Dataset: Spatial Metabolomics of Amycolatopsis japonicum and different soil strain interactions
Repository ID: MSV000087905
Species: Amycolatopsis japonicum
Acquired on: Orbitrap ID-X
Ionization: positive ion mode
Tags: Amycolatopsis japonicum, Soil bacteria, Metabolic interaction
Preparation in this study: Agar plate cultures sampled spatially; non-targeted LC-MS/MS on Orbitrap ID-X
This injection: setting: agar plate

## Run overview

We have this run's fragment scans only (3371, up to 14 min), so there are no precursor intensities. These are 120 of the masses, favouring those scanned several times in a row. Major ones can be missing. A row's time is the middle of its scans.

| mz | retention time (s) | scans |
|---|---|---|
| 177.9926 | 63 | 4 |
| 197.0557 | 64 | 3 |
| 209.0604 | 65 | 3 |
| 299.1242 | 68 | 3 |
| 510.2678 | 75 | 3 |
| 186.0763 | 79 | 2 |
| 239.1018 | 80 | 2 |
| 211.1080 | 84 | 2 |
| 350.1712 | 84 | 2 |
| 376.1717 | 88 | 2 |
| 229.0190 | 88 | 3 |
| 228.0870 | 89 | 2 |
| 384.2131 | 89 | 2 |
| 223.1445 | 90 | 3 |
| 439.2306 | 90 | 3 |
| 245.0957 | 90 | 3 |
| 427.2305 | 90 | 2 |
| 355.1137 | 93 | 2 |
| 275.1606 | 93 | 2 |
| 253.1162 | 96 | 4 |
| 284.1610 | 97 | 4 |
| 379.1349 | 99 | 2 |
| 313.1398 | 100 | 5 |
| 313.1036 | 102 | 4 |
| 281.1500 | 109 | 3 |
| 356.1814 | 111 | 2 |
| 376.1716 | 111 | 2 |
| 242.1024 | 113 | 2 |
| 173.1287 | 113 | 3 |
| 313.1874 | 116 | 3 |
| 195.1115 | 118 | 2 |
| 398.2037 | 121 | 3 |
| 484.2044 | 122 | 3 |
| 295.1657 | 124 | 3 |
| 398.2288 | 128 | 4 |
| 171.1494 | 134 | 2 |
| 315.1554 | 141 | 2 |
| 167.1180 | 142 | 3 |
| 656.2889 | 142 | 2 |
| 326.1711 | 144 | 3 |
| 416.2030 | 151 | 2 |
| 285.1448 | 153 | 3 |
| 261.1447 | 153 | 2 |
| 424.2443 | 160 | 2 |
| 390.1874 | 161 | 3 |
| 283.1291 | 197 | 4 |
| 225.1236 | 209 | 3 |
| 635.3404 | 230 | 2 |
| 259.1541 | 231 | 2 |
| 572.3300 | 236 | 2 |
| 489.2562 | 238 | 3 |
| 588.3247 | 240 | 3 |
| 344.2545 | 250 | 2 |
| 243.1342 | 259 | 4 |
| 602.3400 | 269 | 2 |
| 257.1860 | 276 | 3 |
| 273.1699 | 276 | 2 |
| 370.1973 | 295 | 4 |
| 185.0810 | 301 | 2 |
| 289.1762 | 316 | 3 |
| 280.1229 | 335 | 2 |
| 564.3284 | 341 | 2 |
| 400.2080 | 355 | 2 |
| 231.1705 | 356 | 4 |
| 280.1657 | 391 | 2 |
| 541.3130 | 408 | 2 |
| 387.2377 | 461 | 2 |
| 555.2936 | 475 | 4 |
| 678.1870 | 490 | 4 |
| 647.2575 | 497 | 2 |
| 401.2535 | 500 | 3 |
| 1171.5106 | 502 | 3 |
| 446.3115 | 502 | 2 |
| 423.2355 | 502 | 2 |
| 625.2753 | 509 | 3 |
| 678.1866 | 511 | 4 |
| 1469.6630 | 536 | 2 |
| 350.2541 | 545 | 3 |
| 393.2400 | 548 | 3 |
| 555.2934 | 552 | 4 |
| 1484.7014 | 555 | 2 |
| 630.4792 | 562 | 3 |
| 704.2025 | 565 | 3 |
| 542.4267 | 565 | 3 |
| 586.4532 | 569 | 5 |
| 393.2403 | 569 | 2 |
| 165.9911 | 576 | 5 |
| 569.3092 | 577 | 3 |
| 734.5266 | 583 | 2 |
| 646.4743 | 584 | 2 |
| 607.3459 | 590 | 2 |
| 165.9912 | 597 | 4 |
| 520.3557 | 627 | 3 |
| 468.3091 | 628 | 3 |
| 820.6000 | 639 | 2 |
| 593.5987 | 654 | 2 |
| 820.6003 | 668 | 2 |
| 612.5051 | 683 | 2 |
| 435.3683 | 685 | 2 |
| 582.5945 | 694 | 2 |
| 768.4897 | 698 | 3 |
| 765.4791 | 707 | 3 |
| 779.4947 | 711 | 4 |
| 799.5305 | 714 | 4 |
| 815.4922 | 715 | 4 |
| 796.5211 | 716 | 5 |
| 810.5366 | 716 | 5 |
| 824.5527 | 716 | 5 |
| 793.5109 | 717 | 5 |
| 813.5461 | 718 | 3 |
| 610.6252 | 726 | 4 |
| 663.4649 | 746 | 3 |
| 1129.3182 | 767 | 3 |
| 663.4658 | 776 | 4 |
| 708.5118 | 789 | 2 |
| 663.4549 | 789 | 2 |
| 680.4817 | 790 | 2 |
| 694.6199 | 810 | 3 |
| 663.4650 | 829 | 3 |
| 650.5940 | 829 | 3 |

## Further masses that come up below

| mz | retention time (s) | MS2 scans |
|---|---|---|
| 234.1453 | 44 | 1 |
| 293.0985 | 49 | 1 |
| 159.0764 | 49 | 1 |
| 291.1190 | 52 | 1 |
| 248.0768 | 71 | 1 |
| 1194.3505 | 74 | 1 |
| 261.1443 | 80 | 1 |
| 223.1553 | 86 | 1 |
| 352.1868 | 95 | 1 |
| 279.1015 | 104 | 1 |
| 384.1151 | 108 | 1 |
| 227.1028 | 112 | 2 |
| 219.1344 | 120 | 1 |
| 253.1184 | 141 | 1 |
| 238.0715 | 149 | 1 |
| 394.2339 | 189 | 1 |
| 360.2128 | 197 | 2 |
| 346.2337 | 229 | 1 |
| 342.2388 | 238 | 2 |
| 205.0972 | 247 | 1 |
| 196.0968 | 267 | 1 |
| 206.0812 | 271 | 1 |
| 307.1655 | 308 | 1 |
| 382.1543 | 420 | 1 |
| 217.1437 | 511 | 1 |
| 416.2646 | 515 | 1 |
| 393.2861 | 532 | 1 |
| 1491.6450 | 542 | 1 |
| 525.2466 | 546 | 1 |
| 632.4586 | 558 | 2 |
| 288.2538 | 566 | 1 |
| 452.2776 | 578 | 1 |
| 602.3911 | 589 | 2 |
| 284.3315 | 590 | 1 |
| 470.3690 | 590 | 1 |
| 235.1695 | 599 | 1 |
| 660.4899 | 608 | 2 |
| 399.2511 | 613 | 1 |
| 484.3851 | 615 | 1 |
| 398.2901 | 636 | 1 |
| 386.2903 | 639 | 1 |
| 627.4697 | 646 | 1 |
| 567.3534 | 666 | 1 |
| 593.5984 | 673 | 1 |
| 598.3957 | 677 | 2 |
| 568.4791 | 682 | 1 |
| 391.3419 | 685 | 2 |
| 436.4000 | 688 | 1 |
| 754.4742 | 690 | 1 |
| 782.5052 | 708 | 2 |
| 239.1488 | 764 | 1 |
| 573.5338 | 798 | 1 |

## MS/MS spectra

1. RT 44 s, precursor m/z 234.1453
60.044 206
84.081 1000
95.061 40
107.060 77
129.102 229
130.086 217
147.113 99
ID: Likely Seryl-lysine, NCCCCC(NC(=O)C(N)CO)C(=O)O or a close isomer (C9H19N3O4, [M+H]+).
Peaks:
- 60.044 C2H6NO+
- 84.081 C5H10N+
- 95.061 C5H7N2+
- 107.060 C6H7N2+
- 129.102 C6H13N2O+
- 130.086 C6H12NO2+
- 147.113 C6H15N2O2+ (loss of C3H5NO2)

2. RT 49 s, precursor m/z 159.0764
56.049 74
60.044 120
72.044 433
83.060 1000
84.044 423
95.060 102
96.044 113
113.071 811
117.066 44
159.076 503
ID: [M+H]+ of 5-hydroxyectoine (C6H10N2O3); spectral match. CC1=NC(C(=O)O)C(O)CN1.
Peaks:
- 56.049 C3H6N+
- 60.044 C2H6NO+ (loss of C4H5NO2)
- 72.044 C3H6NO+ (loss of C3H5NO2)
- 83.060 C4H7N2+ (loss of C2H4O3)
- 84.044 C4H6NO+ (loss of C2H5NO2)
- 95.060 C5H7N2+ (loss of CH2O2 + H2O)
- 96.044 C5H6NO+ (loss of CH5NO2)
- 113.071 C5H9N2O+ (loss of CH2O2)
- 117.066 C4H9N2O2+ (loss of C2H2O)
- 159.076 C6H11N2O3+ precursor

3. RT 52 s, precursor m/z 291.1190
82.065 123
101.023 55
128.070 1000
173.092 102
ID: Tentatively N-succinyl-LL-2,6-diaminopimelic acid, NC(CCCC(NC(=O)CCC(=O)O)C(=O)O)C(=O)O (C11H18N2O7, [M+H]+).
Peaks:
- 82.065 C5H8N+
- 101.023 C4H5O3+
- 128.070 C6H10NO2+
- 173.092 C7H13N2O3+
Possible structures for C11H18N2O7 [M+H]+ (probability):
- 0.68 N-succinyl-LL-2,6-diaminopimelic acid, NC(CCCC(NC(=O)CCC(=O)O)C(=O)O)C(=O)O
- 0.32 something else

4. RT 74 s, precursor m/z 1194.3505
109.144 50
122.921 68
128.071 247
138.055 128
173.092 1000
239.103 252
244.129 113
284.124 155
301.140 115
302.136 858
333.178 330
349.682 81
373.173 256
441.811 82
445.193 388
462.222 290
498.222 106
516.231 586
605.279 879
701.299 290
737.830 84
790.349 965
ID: Tentatively CC(=O)NC1C(OP(=O)(O)OP(=O)(O)OCC2OC(n3ccc(=O)[nH]c3=O)C(O)C2O)OC(CO)C(O)C1OC(C)C(=O)NC(C)C(=O)NC(CCC(=O)NC(CCCC(N)C(=O)O)C(=O)NC(C)C(=O)NC(C)C(=O)O)C(=O)O or a related isomer (C41H65N9O28P2, [M+H]+).
Peaks:
- 128.071 C6H10NO2+
- 173.092 C7H13N2O3+
Possible structures for C41H65N9O28P2 [M+H]+ (probability):
- 0.41 CC(=O)NC1C(OP(=O)(O)OP(=O)(O)OCC2OC(n3ccc(=O)[nH]c3=O)C(O)C2O)OC(CO)C(O)C1OC(C)C(=O)NC(C)C(=O)NC(CCC(=O)NC(CCCC(N)C(=O)O)C(=O)NC(C)C(=O)NC(C)C(=O)O)C(=O)O
- 0.07 CC(=O)NC1C(OP(=O)(O)OP(=O)(O)OCC2OC(n3ccc(=O)[nH]c3=O)C(O)C2O)OC(CO)C(O)C1OC(C)C(=O)NC(C)C(=O)NC(CCC(=O)O)C(=O)NC(CCCC(N)C(=O)O)C(=O)NC(C)C(=O)NC(C)C(=O)O
- 0.03 CC(=O)NC1C(OP(=O)(O)OP(=O)(O)OCC2OC(n3ccc(=O)[nH]c3=O)C(O)C2O)OC(CO)C(O)C1OC(C)C(=O)NC(C)C(=O)NC(CCC(=O)NC(CCCC(N)C(=O)NC(C)C(=O)NC(C)C(=O)O)C(=O)O)C(=O)O
- 0.49 something else

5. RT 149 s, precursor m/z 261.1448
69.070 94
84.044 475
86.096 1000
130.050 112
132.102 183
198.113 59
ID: [M+H]+, C11H20N2O5, N(=C(O)CCC(N)C(=O)O)C(CC(C)C)C(=O)O, gamma-Glutamylleucine [level 2] Stereochemistry is not determined.
Peaks:
- 84.044 C4H6NO+
- 86.096 C5H12N+
- 130.050 C5H8NO3+
- 132.102 C6H14NO2+
- 198.113 C10H16NO3+ (loss of CH5NO2)

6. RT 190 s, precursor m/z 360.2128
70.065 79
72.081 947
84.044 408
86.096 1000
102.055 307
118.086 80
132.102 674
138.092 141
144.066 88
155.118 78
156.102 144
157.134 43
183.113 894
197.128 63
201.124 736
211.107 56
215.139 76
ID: Tentatively Glu-Val-Leu, CC(C)CC(NC(=O)C(NC(=O)C(N)CCC(=O)O)C(C)C)C(=O)O or a related isomer (C16H29N3O6, [M+H]+).
Peaks:
- 70.065 C4H8N+
- 72.081 C4H10N+
- 84.044 C4H6NO+
- 86.096 C5H12N+
- 102.055 C4H8NO2+
- 118.086 C5H12NO2+
- 132.102 C6H14NO2+
- 138.092 C8H12NO+
- 144.066 C6H10NO3+
- 155.118 C8H15N2O+
- 156.102 C8H14NO2+
- 157.134 C8H17N2O+
- 183.113 C9H15N2O2+
- 197.128 C10H17N2O2+
- 201.124 C9H17N2O3+
- 211.107 C10H15N2O3+
- 215.139 C10H19N2O3+

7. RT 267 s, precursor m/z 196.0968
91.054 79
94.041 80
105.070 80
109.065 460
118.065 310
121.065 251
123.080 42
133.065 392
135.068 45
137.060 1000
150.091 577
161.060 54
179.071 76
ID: Neutral formula C10H13NO3 ([M+H]+); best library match 2-amino-3-(4-methoxyphenyl)propanoic acid, SMILES COc1ccc(CC(N)C(=O)O)cc1.
Peaks:
- 91.054 C7H7+ benzyl/tropylium
- 105.070 C8H9+ (loss of C2H5NO3)
- 109.065 C7H9O+ (loss of C3H5NO2)
- 118.065 C8H8N+ (loss of C2H6O3)
- 121.065 C8H9O+ methoxybenzyl
- 123.080 C8H11O+ (loss of C2H3NO2)
- 133.065 C9H9O+ (loss of CH5NO2)
- 137.060 C8H9O2+ (loss of C2H5NO)
- 150.091 C9H12NO+ (loss of CH2O2)
- 161.060 C10H9O2+ (loss of H2O + NH3)
- 179.071 C10H11O3+ (loss of NH3)

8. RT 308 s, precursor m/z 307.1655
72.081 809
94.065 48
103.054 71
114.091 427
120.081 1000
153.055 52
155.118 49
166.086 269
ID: Tentatively Acetyl-valyl-phenylalanine, CC(=O)NC(C(=O)NC(Cc1ccccc1)C(=O)O)C(C)C or a related isomer (C16H22N2O4, [M+H]+).
Peaks:
- 72.081 C4H10N+
- 94.065 C6H8N+
- 103.054 C8H7+
- 114.091 C6H12NO+
- 120.081 C8H10N+
- 153.055 C8H9O3+
- 155.118 C8H15N2O+
- 166.086 C9H12NO2+

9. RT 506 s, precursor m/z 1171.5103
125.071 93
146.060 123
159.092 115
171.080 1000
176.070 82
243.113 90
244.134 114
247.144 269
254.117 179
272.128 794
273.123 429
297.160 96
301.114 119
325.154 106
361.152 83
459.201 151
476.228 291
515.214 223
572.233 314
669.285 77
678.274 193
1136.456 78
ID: Tentatively CC=Cc1ccccc1C=CC(=O)NC(C(=O)NC(C)C(=O)NC(CC(=O)O)C(=O)NCC(=O)NC(C(=O)N1CCCC1C(=O)NC(C(=O)NC(Cc1c[nH]c2ccccc12)C(N)=O)C(O)c1ccc(OC)cc1)C(O)c1ccccc1)C(C)O or a related isomer (C60H70N10O15, [M+H]+).
Peaks:
- 125.071 C6H9N2O+
- 146.060 C9H8NO+
- 159.092 C10H11N2+
- 171.080 C12H11O+
- 176.070 C10H10NO2+
- 243.113 C14H15N2O2+
- 244.134 C15H18NO2+
- 247.144 C14H19N2O2+
- 254.117 C16H16NO2+
- 272.128 C16H18NO3+
- 273.123 C15H17N2O3+
- 297.160 C18H21N2O2+
- 325.154 C19H21N2O3+
Possible structures for C60H70N10O15 [M+H]+ (probability):
- 0.38 CC=Cc1ccccc1C=CC(=O)NC(C(=O)NC(C)C(=O)NC(CC(=O)O)C(=O)NCC(=O)NC(C(=O)N1CCCC1C(=O)NC(C(=O)NC(Cc1c[nH]c2ccccc12)C(N)=O)C(O)c1ccc(OC)cc1)C(O)c1ccccc1)C(C)O
- 0.62 something else

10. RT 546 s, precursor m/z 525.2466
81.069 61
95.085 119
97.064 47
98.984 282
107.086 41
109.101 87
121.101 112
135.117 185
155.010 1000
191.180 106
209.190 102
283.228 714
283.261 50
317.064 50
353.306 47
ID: A weak lead: LPI 14:1, C23H43O12P, [M+H-H2O]+.
Peaks:
- 81.069 C6H9+
- 95.085 C7H11+
- 97.064 C6H9O+
- 98.984 H4O4P+
- 107.086 C8H11+
- 109.101 C8H13+
- 121.101 C9H13+
- 135.117 C10H15+
- 155.010 C3H8O5P+
- 191.180 C14H23+
- 209.190 C14H25O+
- 283.228 C17H31O3+

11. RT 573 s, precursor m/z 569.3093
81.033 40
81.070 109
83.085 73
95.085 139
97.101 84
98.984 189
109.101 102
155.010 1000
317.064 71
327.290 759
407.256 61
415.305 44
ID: A weak lead: LPI 17:0, C26H51O12P, [M+H-H2O]+.
Peaks:
- 81.033 C5H5O+
- 81.070 C6H9+
- 83.085 C6H11+
- 95.085 C7H11+
- 97.101 C7H13+
- 98.984 H4O4P+
- 109.101 C8H13+
- 155.010 C3H8O5P+
- 317.064 C9H18O10P+
- 327.290 C20H39O3+
- 407.256 C20H40O6P+
- 415.305 C23H43O6+

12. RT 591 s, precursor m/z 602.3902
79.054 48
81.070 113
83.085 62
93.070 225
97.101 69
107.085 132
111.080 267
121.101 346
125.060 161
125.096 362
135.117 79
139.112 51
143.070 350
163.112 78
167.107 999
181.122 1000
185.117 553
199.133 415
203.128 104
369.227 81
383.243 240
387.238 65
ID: Tentatively CCC(O)CC1CCC(C(C)C(=O)OC(C)CC2CCC(C(C)C(=O)OC(C)CC3CCC(C(C)C(=O)O)O3)O2)O1 or a related isomer (C31H52O10, [M+NH4]+).
Peaks:
- 79.054 C6H7+
- 81.070 C6H9+
- 83.085 C6H11+
- 93.070 C7H9+
- 97.101 C7H13+
- 107.085 C8H11+
- 111.080 C7H11O+
- 121.101 C9H13+
- 125.060 C7H9O2+
- 125.096 C8H13O+
- 135.117 C10H15+
- 139.112 C9H15O+
- 143.070 C7H11O3+
- 163.112 C11H15O+
- 167.107 C10H15O2+
- 181.122 C11H17O2+
- 185.117 C10H17O3+
- 199.133 C11H19O3+
- 203.128 C10H19O4+
- 369.227 C20H33O6+
- 383.243 C21H35O6+
- 387.238 C20H35O7+
Possible structures for C31H52O10 [M+NH4]+ (probability):
- 0.21 CCC(O)CC1CCC(C(C)C(=O)OC(C)CC2CCC(C(C)C(=O)OC(C)CC3CCC(C(C)C(=O)O)O3)O2)O1
- 0.79 something else

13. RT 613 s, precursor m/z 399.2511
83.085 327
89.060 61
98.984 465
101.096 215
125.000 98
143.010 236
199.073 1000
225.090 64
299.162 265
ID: C18H39O7P, [M+H]+: Tri(butoxyethyl)phosphate or an isomer (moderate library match). CCCCOCCOP(=O)(OCCOCCCC)OCCOCCCC.
Peaks:
- 83.085 C6H11+
- 98.984 H4O4P+
- 101.096 C6H13O+
- 125.000 C2H6O4P+
- 143.010 C2H8O5P+
- 199.073 C6H16O5P+
- 299.162 C12H28O6P+

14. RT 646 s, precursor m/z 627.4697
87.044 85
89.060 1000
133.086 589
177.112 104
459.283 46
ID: Tentatively CCCCCCCCCCCCOCCOCCOCCOCCOCCOCCOCCOCCOCCOCCO or a related isomer (C32H66O11, [M+H]+). Likely class: Organooxygen compounds.
Peaks:
- 87.044 C4H7O2+
- 89.060 C4H9O2+
- 133.086 C6H13O3+
- 177.112 C8H17O4+

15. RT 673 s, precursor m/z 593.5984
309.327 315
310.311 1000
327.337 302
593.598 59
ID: Likely CCCCCCCCCCCCCCCCCC(=O)NCCNC(=O)CCCCCCCCCCCCCCCCC or a close isomer (C38H76N2O2, [M+H]+).
Peaks:
- 309.327 C20H41N2+
- 310.311 C20H40NO+
- 327.337 C20H43N2O+
- 593.598 C38H77N2O2+ precursor

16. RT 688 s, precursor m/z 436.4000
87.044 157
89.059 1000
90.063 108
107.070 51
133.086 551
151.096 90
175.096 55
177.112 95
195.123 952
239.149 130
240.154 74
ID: Tentatively 2-[2-[2-(2-hexadecoxyethoxy)ethoxy]ethoxy]ethanol, CCCCCCCCCCCCCCCCOCCOCCOCCOCCO or a related isomer (C24H50O5, [M+NH4]+).
Peaks:
- 87.044 C4H7O2+
- 107.070 C4H11O3+
- 151.096 C6H15O4+
- 175.096 C8H15O4+
- 195.123 C8H19O5+

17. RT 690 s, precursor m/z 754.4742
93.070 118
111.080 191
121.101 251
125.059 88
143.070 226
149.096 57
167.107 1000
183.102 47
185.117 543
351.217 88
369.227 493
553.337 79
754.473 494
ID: [M+NH4]+ of C40H64O12, probably Nonactin, CC1CC2CCC(O2)C(C)C(=O)OC(C)CC2CCC(O2)C(C)C(=O)OC(C)CC2CCC(O2)C(C)C(=O)OC(C)CC2CCC(O2)C(C)C(=O)O1. Likely class: Macrolides and analogues.
Peaks:
- 93.070 C7H9+
- 111.080 C7H11O+
- 121.101 C9H13+
- 125.059 C7H9O2+
- 143.070 C7H11O3+
- 149.096 C10H13O+
- 167.107 C10H15O2+
- 183.102 C10H15O3+
- 185.117 C10H17O3+
- 351.217 C20H31O5+
- 369.227 C20H33O6+
- 553.337 C30H49O9+
- 754.473 C40H68NO12+ precursor
Possible structures for C40H64O12 [M+NH4]+ (probability):
- 0.77 Nonactin, CC1CC2CCC(O2)C(C)C(=O)OC(C)CC2CCC(O2)C(C)C(=O)OC(C)CC2CCC(O2)C(C)C(=O)OC(C)CC2CCC(O2)C(C)C(=O)O1
- 0.23 something else

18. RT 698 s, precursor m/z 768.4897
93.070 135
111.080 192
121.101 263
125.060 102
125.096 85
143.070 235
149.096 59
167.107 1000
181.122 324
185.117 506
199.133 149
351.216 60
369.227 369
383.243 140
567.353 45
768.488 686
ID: [M+NH4]+, C41H66O12, CCC1CC2CCC(O2)C(C)C(=O)OC(C)CC2CCC(O2)C(C)C(=O)OC(C)CC2CCC(O2)C(C)C(=O)OC(C)CC2CCC(O2)C(C)C(=O)O1, Monactin [level 2].
Peaks:
- 93.070 C7H9+
- 111.080 C7H11O+
- 121.101 C9H13+
- 125.060 C7H9O2+
- 125.096 C8H13O+
- 143.070 C7H11O3+
- 149.096 C10H13O+
- 167.107 C10H15O2+
- 181.122 C11H17O2+
- 185.117 C10H17O3+
- 199.133 C11H19O3+
- 351.216 C20H31O5+
- 369.227 C20H33O6+
- 383.243 C21H35O6+
- 567.353 C31H51O9+
- 768.488 C41H70NO12+ precursor

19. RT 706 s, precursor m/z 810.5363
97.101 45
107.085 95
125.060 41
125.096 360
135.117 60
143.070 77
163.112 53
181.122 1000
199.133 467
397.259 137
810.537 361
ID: Tentatively CCC1CC2CCC(O2)C(C)C(=O)OC(C(C)C)CC2CCC(O2)C(C)C(=O)OC(CC)CC2CCC(O2)C(C)C(=O)OC(C)CC2CCC(O2)C(C)C(=O)O1 or a related isomer (C44H72O12, [M+NH4]+).
Peaks:
- 97.101 C7H13+
- 107.085 C8H11+
- 125.060 C7H9O2+
- 125.096 C8H13O+
- 135.117 C10H15+
- 143.070 C7H11O3+
- 163.112 C11H15O+
- 181.122 C11H17O2+
- 199.133 C11H19O3+
- 397.259 C22H37O6+
- 810.537 C44H76NO12+ precursor

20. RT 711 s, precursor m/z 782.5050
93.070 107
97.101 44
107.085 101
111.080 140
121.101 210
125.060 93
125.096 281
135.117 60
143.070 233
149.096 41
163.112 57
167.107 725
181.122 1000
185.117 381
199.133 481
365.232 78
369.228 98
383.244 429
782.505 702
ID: Neutral formula C42H68O12 ([M+NH4]+); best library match Dinactin, SMILES CCC1CC2CCC(O2)C(C)C(=O)OC(C)CC2CCC(O2)C(C)C(=O)OC(CC)CC2CCC(O2)C(C)C(=O)OC(C)CC2CCC(O2)C(C)C(=O)O1.
Peaks:
- 93.070 C7H9+
- 111.080 C7H11O+
- 121.101 C9H13+
- 125.096 C8H13O+
- 143.070 C7H11O3+
- 163.112 C11H15O+
- 167.107 C10H15O2+
- 181.122 C11H17O2+
- 185.117 C10H17O3+
- 199.133 C11H19O3+
- 365.232 C21H33O5+
- 369.228 C20H33O6+
- 383.244 C21H35O6+
- 782.505 C42H72NO12+ precursor

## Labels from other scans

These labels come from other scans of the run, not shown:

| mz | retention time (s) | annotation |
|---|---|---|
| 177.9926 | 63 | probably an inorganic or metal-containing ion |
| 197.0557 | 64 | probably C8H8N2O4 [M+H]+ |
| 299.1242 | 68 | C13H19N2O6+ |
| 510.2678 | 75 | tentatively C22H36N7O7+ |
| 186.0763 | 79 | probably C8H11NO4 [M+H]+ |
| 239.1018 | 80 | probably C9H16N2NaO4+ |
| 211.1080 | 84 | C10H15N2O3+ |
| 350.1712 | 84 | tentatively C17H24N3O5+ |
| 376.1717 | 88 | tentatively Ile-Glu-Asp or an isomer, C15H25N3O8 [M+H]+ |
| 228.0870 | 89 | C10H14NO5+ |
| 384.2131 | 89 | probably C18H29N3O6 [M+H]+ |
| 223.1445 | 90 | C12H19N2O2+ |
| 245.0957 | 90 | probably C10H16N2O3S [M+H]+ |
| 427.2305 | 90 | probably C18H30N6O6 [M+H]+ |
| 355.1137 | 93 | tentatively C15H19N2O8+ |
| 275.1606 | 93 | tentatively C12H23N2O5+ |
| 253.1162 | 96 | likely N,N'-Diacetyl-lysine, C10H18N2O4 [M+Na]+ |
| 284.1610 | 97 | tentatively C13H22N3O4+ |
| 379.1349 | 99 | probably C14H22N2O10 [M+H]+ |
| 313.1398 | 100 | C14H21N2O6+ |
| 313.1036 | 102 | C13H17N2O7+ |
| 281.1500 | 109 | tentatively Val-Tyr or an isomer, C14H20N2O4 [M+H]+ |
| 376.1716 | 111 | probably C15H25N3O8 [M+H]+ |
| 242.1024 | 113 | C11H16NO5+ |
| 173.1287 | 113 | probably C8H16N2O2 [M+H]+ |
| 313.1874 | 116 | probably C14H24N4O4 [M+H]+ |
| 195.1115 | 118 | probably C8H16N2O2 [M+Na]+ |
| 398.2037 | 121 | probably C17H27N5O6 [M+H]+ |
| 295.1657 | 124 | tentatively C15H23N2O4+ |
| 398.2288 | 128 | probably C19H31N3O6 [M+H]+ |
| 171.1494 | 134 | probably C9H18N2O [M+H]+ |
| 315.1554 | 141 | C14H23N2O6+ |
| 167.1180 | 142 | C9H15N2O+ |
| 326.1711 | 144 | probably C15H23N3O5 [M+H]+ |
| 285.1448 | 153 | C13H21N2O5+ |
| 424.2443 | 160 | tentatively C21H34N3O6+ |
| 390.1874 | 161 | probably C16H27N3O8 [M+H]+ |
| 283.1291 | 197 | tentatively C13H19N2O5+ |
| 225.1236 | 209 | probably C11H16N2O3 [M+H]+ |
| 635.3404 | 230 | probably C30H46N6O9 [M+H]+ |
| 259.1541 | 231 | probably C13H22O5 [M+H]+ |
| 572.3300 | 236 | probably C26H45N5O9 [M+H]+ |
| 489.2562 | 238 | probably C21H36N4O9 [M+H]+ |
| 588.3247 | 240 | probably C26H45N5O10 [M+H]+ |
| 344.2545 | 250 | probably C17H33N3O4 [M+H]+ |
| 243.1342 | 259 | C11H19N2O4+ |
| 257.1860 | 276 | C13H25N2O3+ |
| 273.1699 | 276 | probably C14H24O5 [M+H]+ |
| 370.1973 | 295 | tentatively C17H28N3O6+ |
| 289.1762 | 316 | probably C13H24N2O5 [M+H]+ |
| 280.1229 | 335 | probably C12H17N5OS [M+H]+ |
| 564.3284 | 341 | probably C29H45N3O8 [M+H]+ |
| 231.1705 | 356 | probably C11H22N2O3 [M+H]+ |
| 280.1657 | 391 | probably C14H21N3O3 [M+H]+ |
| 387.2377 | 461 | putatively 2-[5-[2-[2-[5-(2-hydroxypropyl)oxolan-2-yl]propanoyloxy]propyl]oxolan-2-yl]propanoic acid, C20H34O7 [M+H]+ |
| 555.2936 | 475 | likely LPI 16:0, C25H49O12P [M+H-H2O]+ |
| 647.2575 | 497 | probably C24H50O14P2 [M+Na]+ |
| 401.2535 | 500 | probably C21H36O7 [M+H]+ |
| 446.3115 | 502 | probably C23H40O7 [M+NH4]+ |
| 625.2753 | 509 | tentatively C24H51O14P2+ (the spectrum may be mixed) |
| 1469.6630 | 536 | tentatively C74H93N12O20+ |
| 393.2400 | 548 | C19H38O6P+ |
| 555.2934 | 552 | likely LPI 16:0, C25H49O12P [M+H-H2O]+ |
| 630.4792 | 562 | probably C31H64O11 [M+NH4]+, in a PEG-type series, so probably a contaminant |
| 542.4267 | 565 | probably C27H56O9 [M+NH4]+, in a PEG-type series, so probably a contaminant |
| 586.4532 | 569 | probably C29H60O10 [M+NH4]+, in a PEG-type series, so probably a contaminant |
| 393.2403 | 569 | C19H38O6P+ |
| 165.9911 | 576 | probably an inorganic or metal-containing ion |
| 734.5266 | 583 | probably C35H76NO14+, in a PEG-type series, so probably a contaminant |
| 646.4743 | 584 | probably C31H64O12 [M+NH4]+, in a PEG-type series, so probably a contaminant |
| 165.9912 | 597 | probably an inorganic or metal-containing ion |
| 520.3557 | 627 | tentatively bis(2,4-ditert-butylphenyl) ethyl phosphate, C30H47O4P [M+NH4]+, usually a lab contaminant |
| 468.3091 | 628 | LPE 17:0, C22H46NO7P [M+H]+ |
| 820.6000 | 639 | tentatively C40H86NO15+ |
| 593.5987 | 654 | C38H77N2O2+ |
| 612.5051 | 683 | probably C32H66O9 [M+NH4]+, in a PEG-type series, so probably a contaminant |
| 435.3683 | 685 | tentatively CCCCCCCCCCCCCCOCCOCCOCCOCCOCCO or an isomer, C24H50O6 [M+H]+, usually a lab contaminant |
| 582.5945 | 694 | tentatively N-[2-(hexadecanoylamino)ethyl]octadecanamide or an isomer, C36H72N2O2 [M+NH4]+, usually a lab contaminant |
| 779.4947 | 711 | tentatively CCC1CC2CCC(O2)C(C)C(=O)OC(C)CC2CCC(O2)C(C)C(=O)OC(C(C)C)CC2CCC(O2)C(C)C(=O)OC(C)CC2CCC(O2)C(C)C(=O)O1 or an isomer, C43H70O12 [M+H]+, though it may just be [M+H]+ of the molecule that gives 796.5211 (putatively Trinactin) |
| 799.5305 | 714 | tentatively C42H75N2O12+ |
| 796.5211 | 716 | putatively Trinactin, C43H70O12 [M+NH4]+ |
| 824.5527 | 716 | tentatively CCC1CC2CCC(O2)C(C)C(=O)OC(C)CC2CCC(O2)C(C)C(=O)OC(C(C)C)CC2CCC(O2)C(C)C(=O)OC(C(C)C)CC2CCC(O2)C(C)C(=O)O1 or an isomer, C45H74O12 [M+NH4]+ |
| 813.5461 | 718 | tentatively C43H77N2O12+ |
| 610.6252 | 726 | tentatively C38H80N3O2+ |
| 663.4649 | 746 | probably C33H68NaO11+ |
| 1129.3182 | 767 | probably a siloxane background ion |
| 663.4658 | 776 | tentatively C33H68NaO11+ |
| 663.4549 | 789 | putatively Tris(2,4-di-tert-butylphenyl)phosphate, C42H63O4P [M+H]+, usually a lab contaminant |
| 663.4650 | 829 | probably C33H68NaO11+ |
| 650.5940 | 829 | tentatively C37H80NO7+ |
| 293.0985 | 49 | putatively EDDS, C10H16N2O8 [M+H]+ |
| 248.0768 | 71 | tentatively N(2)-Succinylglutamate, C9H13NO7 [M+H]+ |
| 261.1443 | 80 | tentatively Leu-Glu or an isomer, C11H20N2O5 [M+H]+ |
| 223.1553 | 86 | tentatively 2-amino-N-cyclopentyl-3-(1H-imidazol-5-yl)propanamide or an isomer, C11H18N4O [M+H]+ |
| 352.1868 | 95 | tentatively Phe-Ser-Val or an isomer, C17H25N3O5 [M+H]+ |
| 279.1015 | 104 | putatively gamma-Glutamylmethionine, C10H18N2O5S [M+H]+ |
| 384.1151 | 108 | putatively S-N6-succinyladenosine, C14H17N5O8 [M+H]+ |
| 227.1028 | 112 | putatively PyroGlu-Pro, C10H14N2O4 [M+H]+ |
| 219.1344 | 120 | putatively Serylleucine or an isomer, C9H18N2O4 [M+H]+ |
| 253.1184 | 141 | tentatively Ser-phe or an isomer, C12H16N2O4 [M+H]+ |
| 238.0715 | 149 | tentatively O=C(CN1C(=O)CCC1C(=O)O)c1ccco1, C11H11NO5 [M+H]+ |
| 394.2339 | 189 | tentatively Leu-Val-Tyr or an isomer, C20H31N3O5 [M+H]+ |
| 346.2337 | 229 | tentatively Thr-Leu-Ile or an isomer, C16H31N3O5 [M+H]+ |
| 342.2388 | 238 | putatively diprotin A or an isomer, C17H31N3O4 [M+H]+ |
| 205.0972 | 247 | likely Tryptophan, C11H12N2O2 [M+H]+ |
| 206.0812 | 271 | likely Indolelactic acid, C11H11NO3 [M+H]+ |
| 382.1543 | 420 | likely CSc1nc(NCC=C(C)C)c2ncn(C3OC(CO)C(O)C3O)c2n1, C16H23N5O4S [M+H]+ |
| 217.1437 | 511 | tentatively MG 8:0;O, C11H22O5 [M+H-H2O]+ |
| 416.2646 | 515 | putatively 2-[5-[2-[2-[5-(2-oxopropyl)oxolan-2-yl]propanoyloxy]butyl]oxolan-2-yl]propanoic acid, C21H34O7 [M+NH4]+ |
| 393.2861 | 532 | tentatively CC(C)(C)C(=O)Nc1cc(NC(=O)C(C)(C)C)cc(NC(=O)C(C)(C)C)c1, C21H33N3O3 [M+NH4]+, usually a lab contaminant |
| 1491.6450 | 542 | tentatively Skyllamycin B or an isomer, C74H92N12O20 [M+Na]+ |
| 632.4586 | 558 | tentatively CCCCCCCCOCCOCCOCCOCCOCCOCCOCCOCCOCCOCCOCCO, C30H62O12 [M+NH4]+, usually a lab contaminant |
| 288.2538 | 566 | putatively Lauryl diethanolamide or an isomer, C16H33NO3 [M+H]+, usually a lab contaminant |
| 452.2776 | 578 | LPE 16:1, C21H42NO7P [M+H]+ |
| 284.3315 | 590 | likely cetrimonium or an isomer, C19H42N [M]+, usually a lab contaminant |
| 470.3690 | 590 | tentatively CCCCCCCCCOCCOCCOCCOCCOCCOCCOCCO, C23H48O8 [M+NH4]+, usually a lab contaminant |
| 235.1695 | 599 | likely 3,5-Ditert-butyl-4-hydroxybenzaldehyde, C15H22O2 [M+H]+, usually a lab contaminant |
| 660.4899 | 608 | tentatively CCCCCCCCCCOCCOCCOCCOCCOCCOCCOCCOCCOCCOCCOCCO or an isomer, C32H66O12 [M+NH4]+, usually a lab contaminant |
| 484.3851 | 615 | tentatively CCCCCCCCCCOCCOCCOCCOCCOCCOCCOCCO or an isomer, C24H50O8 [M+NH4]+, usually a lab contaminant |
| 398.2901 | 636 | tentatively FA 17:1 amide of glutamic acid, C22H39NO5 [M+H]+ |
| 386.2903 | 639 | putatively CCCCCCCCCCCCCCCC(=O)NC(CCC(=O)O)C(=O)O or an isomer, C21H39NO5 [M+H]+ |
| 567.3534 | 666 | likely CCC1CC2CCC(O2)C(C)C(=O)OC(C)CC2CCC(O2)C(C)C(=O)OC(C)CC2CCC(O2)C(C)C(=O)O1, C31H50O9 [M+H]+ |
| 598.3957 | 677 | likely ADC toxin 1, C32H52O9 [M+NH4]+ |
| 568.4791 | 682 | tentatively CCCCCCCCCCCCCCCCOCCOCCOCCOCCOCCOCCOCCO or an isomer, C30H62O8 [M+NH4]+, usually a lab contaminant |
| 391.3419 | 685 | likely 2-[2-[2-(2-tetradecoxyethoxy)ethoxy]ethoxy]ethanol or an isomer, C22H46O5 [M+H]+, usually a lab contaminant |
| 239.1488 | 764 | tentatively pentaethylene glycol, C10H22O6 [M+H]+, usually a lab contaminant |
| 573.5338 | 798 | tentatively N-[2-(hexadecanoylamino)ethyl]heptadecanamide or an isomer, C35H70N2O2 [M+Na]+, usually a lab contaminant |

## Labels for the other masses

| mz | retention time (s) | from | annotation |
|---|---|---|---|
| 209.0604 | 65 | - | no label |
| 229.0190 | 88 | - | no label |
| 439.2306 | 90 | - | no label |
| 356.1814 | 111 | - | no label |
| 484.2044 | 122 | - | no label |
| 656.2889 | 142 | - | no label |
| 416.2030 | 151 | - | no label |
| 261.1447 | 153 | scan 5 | putatively gamma-Glutamylleucine or an isomer, C11H20N2O5 [M+H]+ |
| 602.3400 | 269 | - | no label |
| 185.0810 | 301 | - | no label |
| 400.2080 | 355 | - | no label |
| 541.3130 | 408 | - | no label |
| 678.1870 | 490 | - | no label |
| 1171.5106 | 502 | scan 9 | tentatively CC=Cc1ccccc1C=CC(=O)NC(C(=O)NC(C)C(=O)NC(CC(=O)O)C(=O)NCC(=O)NC(C(=O)N1CCCC1C(=O)NC(C(=O)NC(Cc1c[nH]c2ccccc12)C(N)=O)C(O)c1ccc(OC)cc1)C(O)c1ccccc1)C(C)O or an isomer, C60H70N10O15 [M+H]+ |
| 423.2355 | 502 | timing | probably [M+Na]+ of the molecule that gives 401.2535 (C21H36O7) |
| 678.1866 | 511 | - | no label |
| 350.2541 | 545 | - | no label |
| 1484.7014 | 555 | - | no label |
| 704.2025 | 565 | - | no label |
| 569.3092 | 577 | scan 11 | tentatively LPI 17:0, C26H51O12P [M+H-H2O]+ |
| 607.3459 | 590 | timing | probably [M+Na]+ of the molecule that gives 602.3911 (C31H52O10) |
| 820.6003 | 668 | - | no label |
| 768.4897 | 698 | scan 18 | putatively Monactin, C41H66O12 [M+NH4]+ |
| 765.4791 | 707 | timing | probably [M+H]+ of the molecule that gives 782.5052 (putatively Dinactin) |
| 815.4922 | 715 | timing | probably [M+Na]+ of the molecule that gives 810.5366 (C44H72O12) |
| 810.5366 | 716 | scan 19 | tentatively CCC1CC2CCC(O2)C(C)C(=O)OC(C(C)C)CC2CCC(O2)C(C)C(=O)OC(CC)CC2CCC(O2)C(C)C(=O)OC(C)CC2CCC(O2)C(C)C(=O)O1 or an isomer, C44H72O12 [M+NH4]+ |
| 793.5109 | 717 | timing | probably [M+H]+ of the molecule that gives 810.5366 (C44H72O12) |
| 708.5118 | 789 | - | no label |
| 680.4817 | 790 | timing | probably [M+NH4]+ of the molecule that gives 663.4549 (putatively Tris(2,4-di-tert-butylphenyl)phosphate), usually a lab contaminant |
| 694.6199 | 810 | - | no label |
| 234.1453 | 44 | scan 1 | likely Seryl-lysine or an isomer, C9H19N3O4 [M+H]+ |
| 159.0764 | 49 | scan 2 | putatively 5-hydroxyectoine, C6H10N2O3 [M+H]+ |
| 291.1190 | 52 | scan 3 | tentatively N-succinyl-LL-2,6-diaminopimelic acid, C11H18N2O7 [M+H]+ |
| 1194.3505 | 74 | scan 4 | tentatively CC(=O)NC1C(OP(=O)(O)OP(=O)(O)OCC2OC(n3ccc(=O)[nH]c3=O)C(O)C2O)OC(CO)C(O)C1OC(C)C(=O)NC(C)C(=O)NC(CCC(=O)NC(CCCC(N)C(=O)O)C(=O)NC(C)C(=O)NC(C)C(=O)O)C(=O)O or an isomer, C41H65N9O28P2 [M+H]+ |
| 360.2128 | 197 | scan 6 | tentatively Glu-Val-Leu or an isomer, C16H29N3O6 [M+H]+ |
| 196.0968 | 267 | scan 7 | putatively 2-amino-3-(4-methoxyphenyl)propanoic acid, C10H13NO3 [M+H]+ |
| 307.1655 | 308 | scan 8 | tentatively Acetyl-valyl-phenylalanine or an isomer, C16H22N2O4 [M+H]+ |
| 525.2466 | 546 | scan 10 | tentatively LPI 14:1, C23H43O12P [M+H-H2O]+ |
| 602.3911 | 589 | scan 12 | tentatively CCC(O)CC1CCC(C(C)C(=O)OC(C)CC2CCC(C(C)C(=O)OC(C)CC3CCC(C(C)C(=O)O)O3)O2)O1 or an isomer, C31H52O10 [M+NH4]+ |
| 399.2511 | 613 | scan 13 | tentatively Tri(butoxyethyl)phosphate or an isomer, C18H39O7P [M+H]+, usually a lab contaminant |
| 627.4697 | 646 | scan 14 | tentatively CCCCCCCCCCCCOCCOCCOCCOCCOCCOCCOCCOCCOCCOCCO or an isomer, C32H66O11 [M+H]+, usually a lab contaminant |
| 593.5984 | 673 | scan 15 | likely CCCCCCCCCCCCCCCCCC(=O)NCCNC(=O)CCCCCCCCCCCCCCCCC or an isomer, C38H76N2O2 [M+H]+, usually a lab contaminant |
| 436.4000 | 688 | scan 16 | tentatively 2-[2-[2-(2-hexadecoxyethoxy)ethoxy]ethoxy]ethanol or an isomer, C24H50O5 [M+NH4]+, usually a lab contaminant |
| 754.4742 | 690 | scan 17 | likely Nonactin, C40H64O12 [M+NH4]+ |
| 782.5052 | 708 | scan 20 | putatively Dinactin, C42H68O12 [M+NH4]+ |

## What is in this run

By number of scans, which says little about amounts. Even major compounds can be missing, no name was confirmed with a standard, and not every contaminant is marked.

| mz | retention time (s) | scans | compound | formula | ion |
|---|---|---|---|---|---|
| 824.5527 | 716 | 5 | tentatively CCC1CC2CCC(O2)C(C)C(=O)OC(C)CC2CCC(O2)C(C)C(=O)OC(C(C)C)CC2CCC(O2)C(C)C(=O)OC(C(C)C)CC2CCC(O2)C(C)C(=O)O1 or an isomer | C45H74O12 | [M+NH4]+ |
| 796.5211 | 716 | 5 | putatively Trinactin | C43H70O12 | [M+NH4]+ |
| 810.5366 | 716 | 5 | tentatively CCC1CC2CCC(O2)C(C)C(=O)OC(C(C)C)CC2CCC(O2)C(C)C(=O)OC(CC)CC2CCC(O2)C(C)C(=O)OC(C)CC2CCC(O2)C(C)C(=O)O1 or an isomer | C44H72O12 | [M+NH4]+ |
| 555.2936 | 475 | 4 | likely LPI 16:0 | C25H49O12P | [M+H-H2O]+ |
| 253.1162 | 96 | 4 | likely N,N'-Diacetyl-lysine | C10H18N2O4 | [M+Na]+ |
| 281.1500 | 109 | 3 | tentatively Val-Tyr or an isomer | C14H20N2O4 | [M+H]+ |
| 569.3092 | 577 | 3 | tentatively LPI 17:0 | C26H51O12P | [M+H-H2O]+ |
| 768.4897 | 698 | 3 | putatively Monactin | C41H66O12 | [M+NH4]+ |
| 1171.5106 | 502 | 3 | tentatively CC=Cc1ccccc1C=CC(=O)NC(C(=O)NC(C)C(=O)NC(CC(=O)O)C(=O)NCC(=O)NC(C(=O)N1CCCC1C(=O)NC(C(=O)NC(Cc1c[nH]c2ccccc12)C(N)=O)C(O)c1ccc(OC)cc1)C(O)c1ccccc1)C(C)O or an isomer | C60H70N10O15 | [M+H]+ |
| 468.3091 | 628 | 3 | LPE 17:0 | C22H46NO7P | [M+H]+ |
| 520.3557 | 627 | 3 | tentatively bis(2,4-ditert-butylphenyl) ethyl phosphate, usually a lab contaminant | C30H47O4P | [M+NH4]+ |
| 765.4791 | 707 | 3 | putatively Dinactin | C42H68O12 | probably [M+H]+ |
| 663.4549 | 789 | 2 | putatively Tris(2,4-di-tert-butylphenyl)phosphate, usually a lab contaminant | C42H63O4P | [M+H]+ |
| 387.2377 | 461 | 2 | putatively 2-[5-[2-[2-[5-(2-hydroxypropyl)oxolan-2-yl]propanoyloxy]propyl]oxolan-2-yl]propanoic acid | C20H34O7 | [M+H]+ |
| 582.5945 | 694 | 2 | tentatively N-[2-(hexadecanoylamino)ethyl]octadecanamide or an isomer, usually a lab contaminant | C36H72N2O2 | [M+NH4]+ |
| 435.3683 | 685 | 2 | tentatively CCCCCCCCCCCCCCOCCOCCOCCOCCOCCO or an isomer, usually a lab contaminant | C24H50O6 | [M+H]+ |
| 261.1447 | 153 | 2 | putatively gamma-Glutamylleucine or an isomer | C11H20N2O5 | [M+H]+ |
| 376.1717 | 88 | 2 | tentatively Ile-Glu-Asp or an isomer | C15H25N3O8 | [M+H]+ |
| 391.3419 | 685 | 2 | likely 2-[2-[2-(2-tetradecoxyethoxy)ethoxy]ethoxy]ethanol or an isomer, usually a lab contaminant | C22H46O5 | [M+H]+ |
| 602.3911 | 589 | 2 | tentatively CCC(O)CC1CCC(C(C)C(=O)OC(C)CC2CCC(C(C)C(=O)OC(C)CC3CCC(C(C)C(=O)O)O3)O2)O1 or an isomer | C31H52O10 | [M+NH4]+ |
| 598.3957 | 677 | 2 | likely ADC toxin 1 | C32H52O9 | [M+NH4]+ |
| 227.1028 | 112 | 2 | putatively PyroGlu-Pro | C10H14N2O4 | [M+H]+ |
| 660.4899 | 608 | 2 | tentatively CCCCCCCCCCOCCOCCOCCOCCOCCOCCOCCOCCOCCOCCOCCO or an isomer, usually a lab contaminant | C32H66O12 | [M+NH4]+ |
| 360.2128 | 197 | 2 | tentatively Glu-Val-Leu or an isomer | C16H29N3O6 | [M+H]+ |
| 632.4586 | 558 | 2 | tentatively CCCCCCCCOCCOCCOCCOCCOCCOCCOCCOCCOCCOCCOCCO, usually a lab contaminant | C30H62O12 | [M+NH4]+ |
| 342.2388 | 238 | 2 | putatively diprotin A or an isomer | C17H31N3O4 | [M+H]+ |
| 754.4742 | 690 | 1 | likely Nonactin | C40H64O12 | [M+NH4]+ |
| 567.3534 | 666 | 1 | likely CCC1CC2CCC(O2)C(C)C(=O)OC(C)CC2CCC(O2)C(C)C(=O)OC(C)CC2CCC(O2)C(C)C(=O)O1 | C31H50O9 | [M+H]+ |
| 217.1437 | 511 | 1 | tentatively MG 8:0;O | C11H22O5 | [M+H-H2O]+ |
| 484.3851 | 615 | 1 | tentatively CCCCCCCCCCOCCOCCOCCOCCOCCOCCOCCO or an isomer, usually a lab contaminant | C24H50O8 | [M+NH4]+ |
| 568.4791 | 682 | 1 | tentatively CCCCCCCCCCCCCCCCOCCOCCOCCOCCOCCOCCOCCO or an isomer, usually a lab contaminant | C30H62O8 | [M+NH4]+ |
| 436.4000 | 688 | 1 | tentatively 2-[2-[2-(2-hexadecoxyethoxy)ethoxy]ethoxy]ethanol or an isomer, usually a lab contaminant | C24H50O5 | [M+NH4]+ |
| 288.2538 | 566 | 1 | putatively Lauryl diethanolamide or an isomer, usually a lab contaminant | C16H33NO3 | [M+H]+ |
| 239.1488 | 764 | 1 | tentatively pentaethylene glycol, usually a lab contaminant | C10H22O6 | [M+H]+ |
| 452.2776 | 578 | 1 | LPE 16:1 | C21H42NO7P | [M+H]+ |
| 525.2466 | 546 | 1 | tentatively LPI 14:1 | C23H43O12P | [M+H-H2O]+ |
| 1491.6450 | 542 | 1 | tentatively Skyllamycin B or an isomer | C74H92N12O20 | [M+Na]+ |
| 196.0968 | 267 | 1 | putatively 2-amino-3-(4-methoxyphenyl)propanoic acid | C10H13NO3 | [M+H]+ |
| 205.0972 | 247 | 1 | likely Tryptophan | C11H12N2O2 | [M+H]+ |
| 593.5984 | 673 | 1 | likely CCCCCCCCCCCCCCCCCC(=O)NCCNC(=O)CCCCCCCCCCCCCCCCC or an isomer, usually a lab contaminant | C38H76N2O2 | [M+H]+ |
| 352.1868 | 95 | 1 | tentatively Phe-Ser-Val or an isomer | C17H25N3O5 | [M+H]+ |
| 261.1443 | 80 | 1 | tentatively Leu-Glu or an isomer | C11H20N2O5 | [M+H]+ |
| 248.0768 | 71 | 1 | tentatively N(2)-Succinylglutamate | C9H13NO7 | [M+H]+ |
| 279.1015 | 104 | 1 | putatively gamma-Glutamylmethionine | C10H18N2O5S | [M+H]+ |
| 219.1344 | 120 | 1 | putatively Serylleucine or an isomer | C9H18N2O4 | [M+H]+ |
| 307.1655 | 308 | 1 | tentatively Acetyl-valyl-phenylalanine or an isomer | C16H22N2O4 | [M+H]+ |
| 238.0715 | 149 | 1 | tentatively O=C(CN1C(=O)CCC1C(=O)O)c1ccco1 | C11H11NO5 | [M+H]+ |
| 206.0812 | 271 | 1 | likely Indolelactic acid | C11H11NO3 | [M+H]+ |
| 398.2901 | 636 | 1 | tentatively FA 17:1 amide of glutamic acid | C22H39NO5 | [M+H]+ |
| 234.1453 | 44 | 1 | likely Seryl-lysine or an isomer | C9H19N3O4 | [M+H]+ |
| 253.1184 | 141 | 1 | tentatively Ser-phe or an isomer | C12H16N2O4 | [M+H]+ |
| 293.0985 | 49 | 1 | putatively EDDS | C10H16N2O8 | [M+H]+ |
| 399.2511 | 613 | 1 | tentatively Tri(butoxyethyl)phosphate or an isomer, usually a lab contaminant | C18H39O7P | [M+H]+ |
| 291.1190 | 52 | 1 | tentatively N-succinyl-LL-2,6-diaminopimelic acid | C11H18N2O7 | [M+H]+ |
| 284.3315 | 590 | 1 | likely cetrimonium or an isomer, usually a lab contaminant | C19H42N | [M]+ |
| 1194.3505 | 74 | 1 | tentatively CC(=O)NC1C(OP(=O)(O)OP(=O)(O)OCC2OC(n3ccc(=O)[nH]c3=O)C(O)C2O)OC(CO)C(O)C1OC(C)C(=O)NC(C)C(=O)NC(CCC(=O)NC(CCCC(N)C(=O)O)C(=O)NC(C)C(=O)NC(C)C(=O)O)C(=O)O or an isomer | C41H65N9O28P2 | [M+H]+ |
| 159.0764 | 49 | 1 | putatively 5-hydroxyectoine | C6H10N2O3 | [M+H]+ |
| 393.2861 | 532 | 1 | tentatively CC(C)(C)C(=O)Nc1cc(NC(=O)C(C)(C)C)cc(NC(=O)C(C)(C)C)c1, usually a lab contaminant | C21H33N3O3 | [M+NH4]+ |
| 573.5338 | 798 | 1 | tentatively N-[2-(hexadecanoylamino)ethyl]heptadecanamide or an isomer, usually a lab contaminant | C35H70N2O2 | [M+Na]+ |
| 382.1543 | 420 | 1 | likely CSc1nc(NCC=C(C)C)c2ncn(C3OC(CO)C(O)C3O)c2n1 | C16H23N5O4S | [M+H]+ |
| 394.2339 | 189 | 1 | tentatively Leu-Val-Tyr or an isomer | C20H31N3O5 | [M+H]+ |
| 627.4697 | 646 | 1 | tentatively CCCCCCCCCCCCOCCOCCOCCOCCOCCOCCOCCOCCOCCOCCO or an isomer, usually a lab contaminant | C32H66O11 | [M+H]+ |
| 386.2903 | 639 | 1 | putatively CCCCCCCCCCCCCCCC(=O)NC(CCC(=O)O)C(=O)O or an isomer | C21H39NO5 | [M+H]+ |
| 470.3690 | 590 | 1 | tentatively CCCCCCCCCOCCOCCOCCOCCOCCOCCOCCO, usually a lab contaminant | C23H48O8 | [M+NH4]+ |
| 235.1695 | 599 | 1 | likely 3,5-Ditert-butyl-4-hydroxybenzaldehyde, usually a lab contaminant | C15H22O2 | [M+H]+ |
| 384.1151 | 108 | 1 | putatively S-N6-succinyladenosine | C14H17N5O8 | [M+H]+ |
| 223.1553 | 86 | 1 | tentatively 2-amino-N-cyclopentyl-3-(1H-imidazol-5-yl)propanamide or an isomer | C11H18N4O | [M+H]+ |
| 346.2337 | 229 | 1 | tentatively Thr-Leu-Ile or an isomer | C16H31N3O5 | [M+H]+ |
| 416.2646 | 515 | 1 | putatively 2-[5-[2-[2-[5-(2-oxopropyl)oxolan-2-yl]propanoyloxy]butyl]oxolan-2-yl]propanoic acid | C21H34O7 | [M+NH4]+ |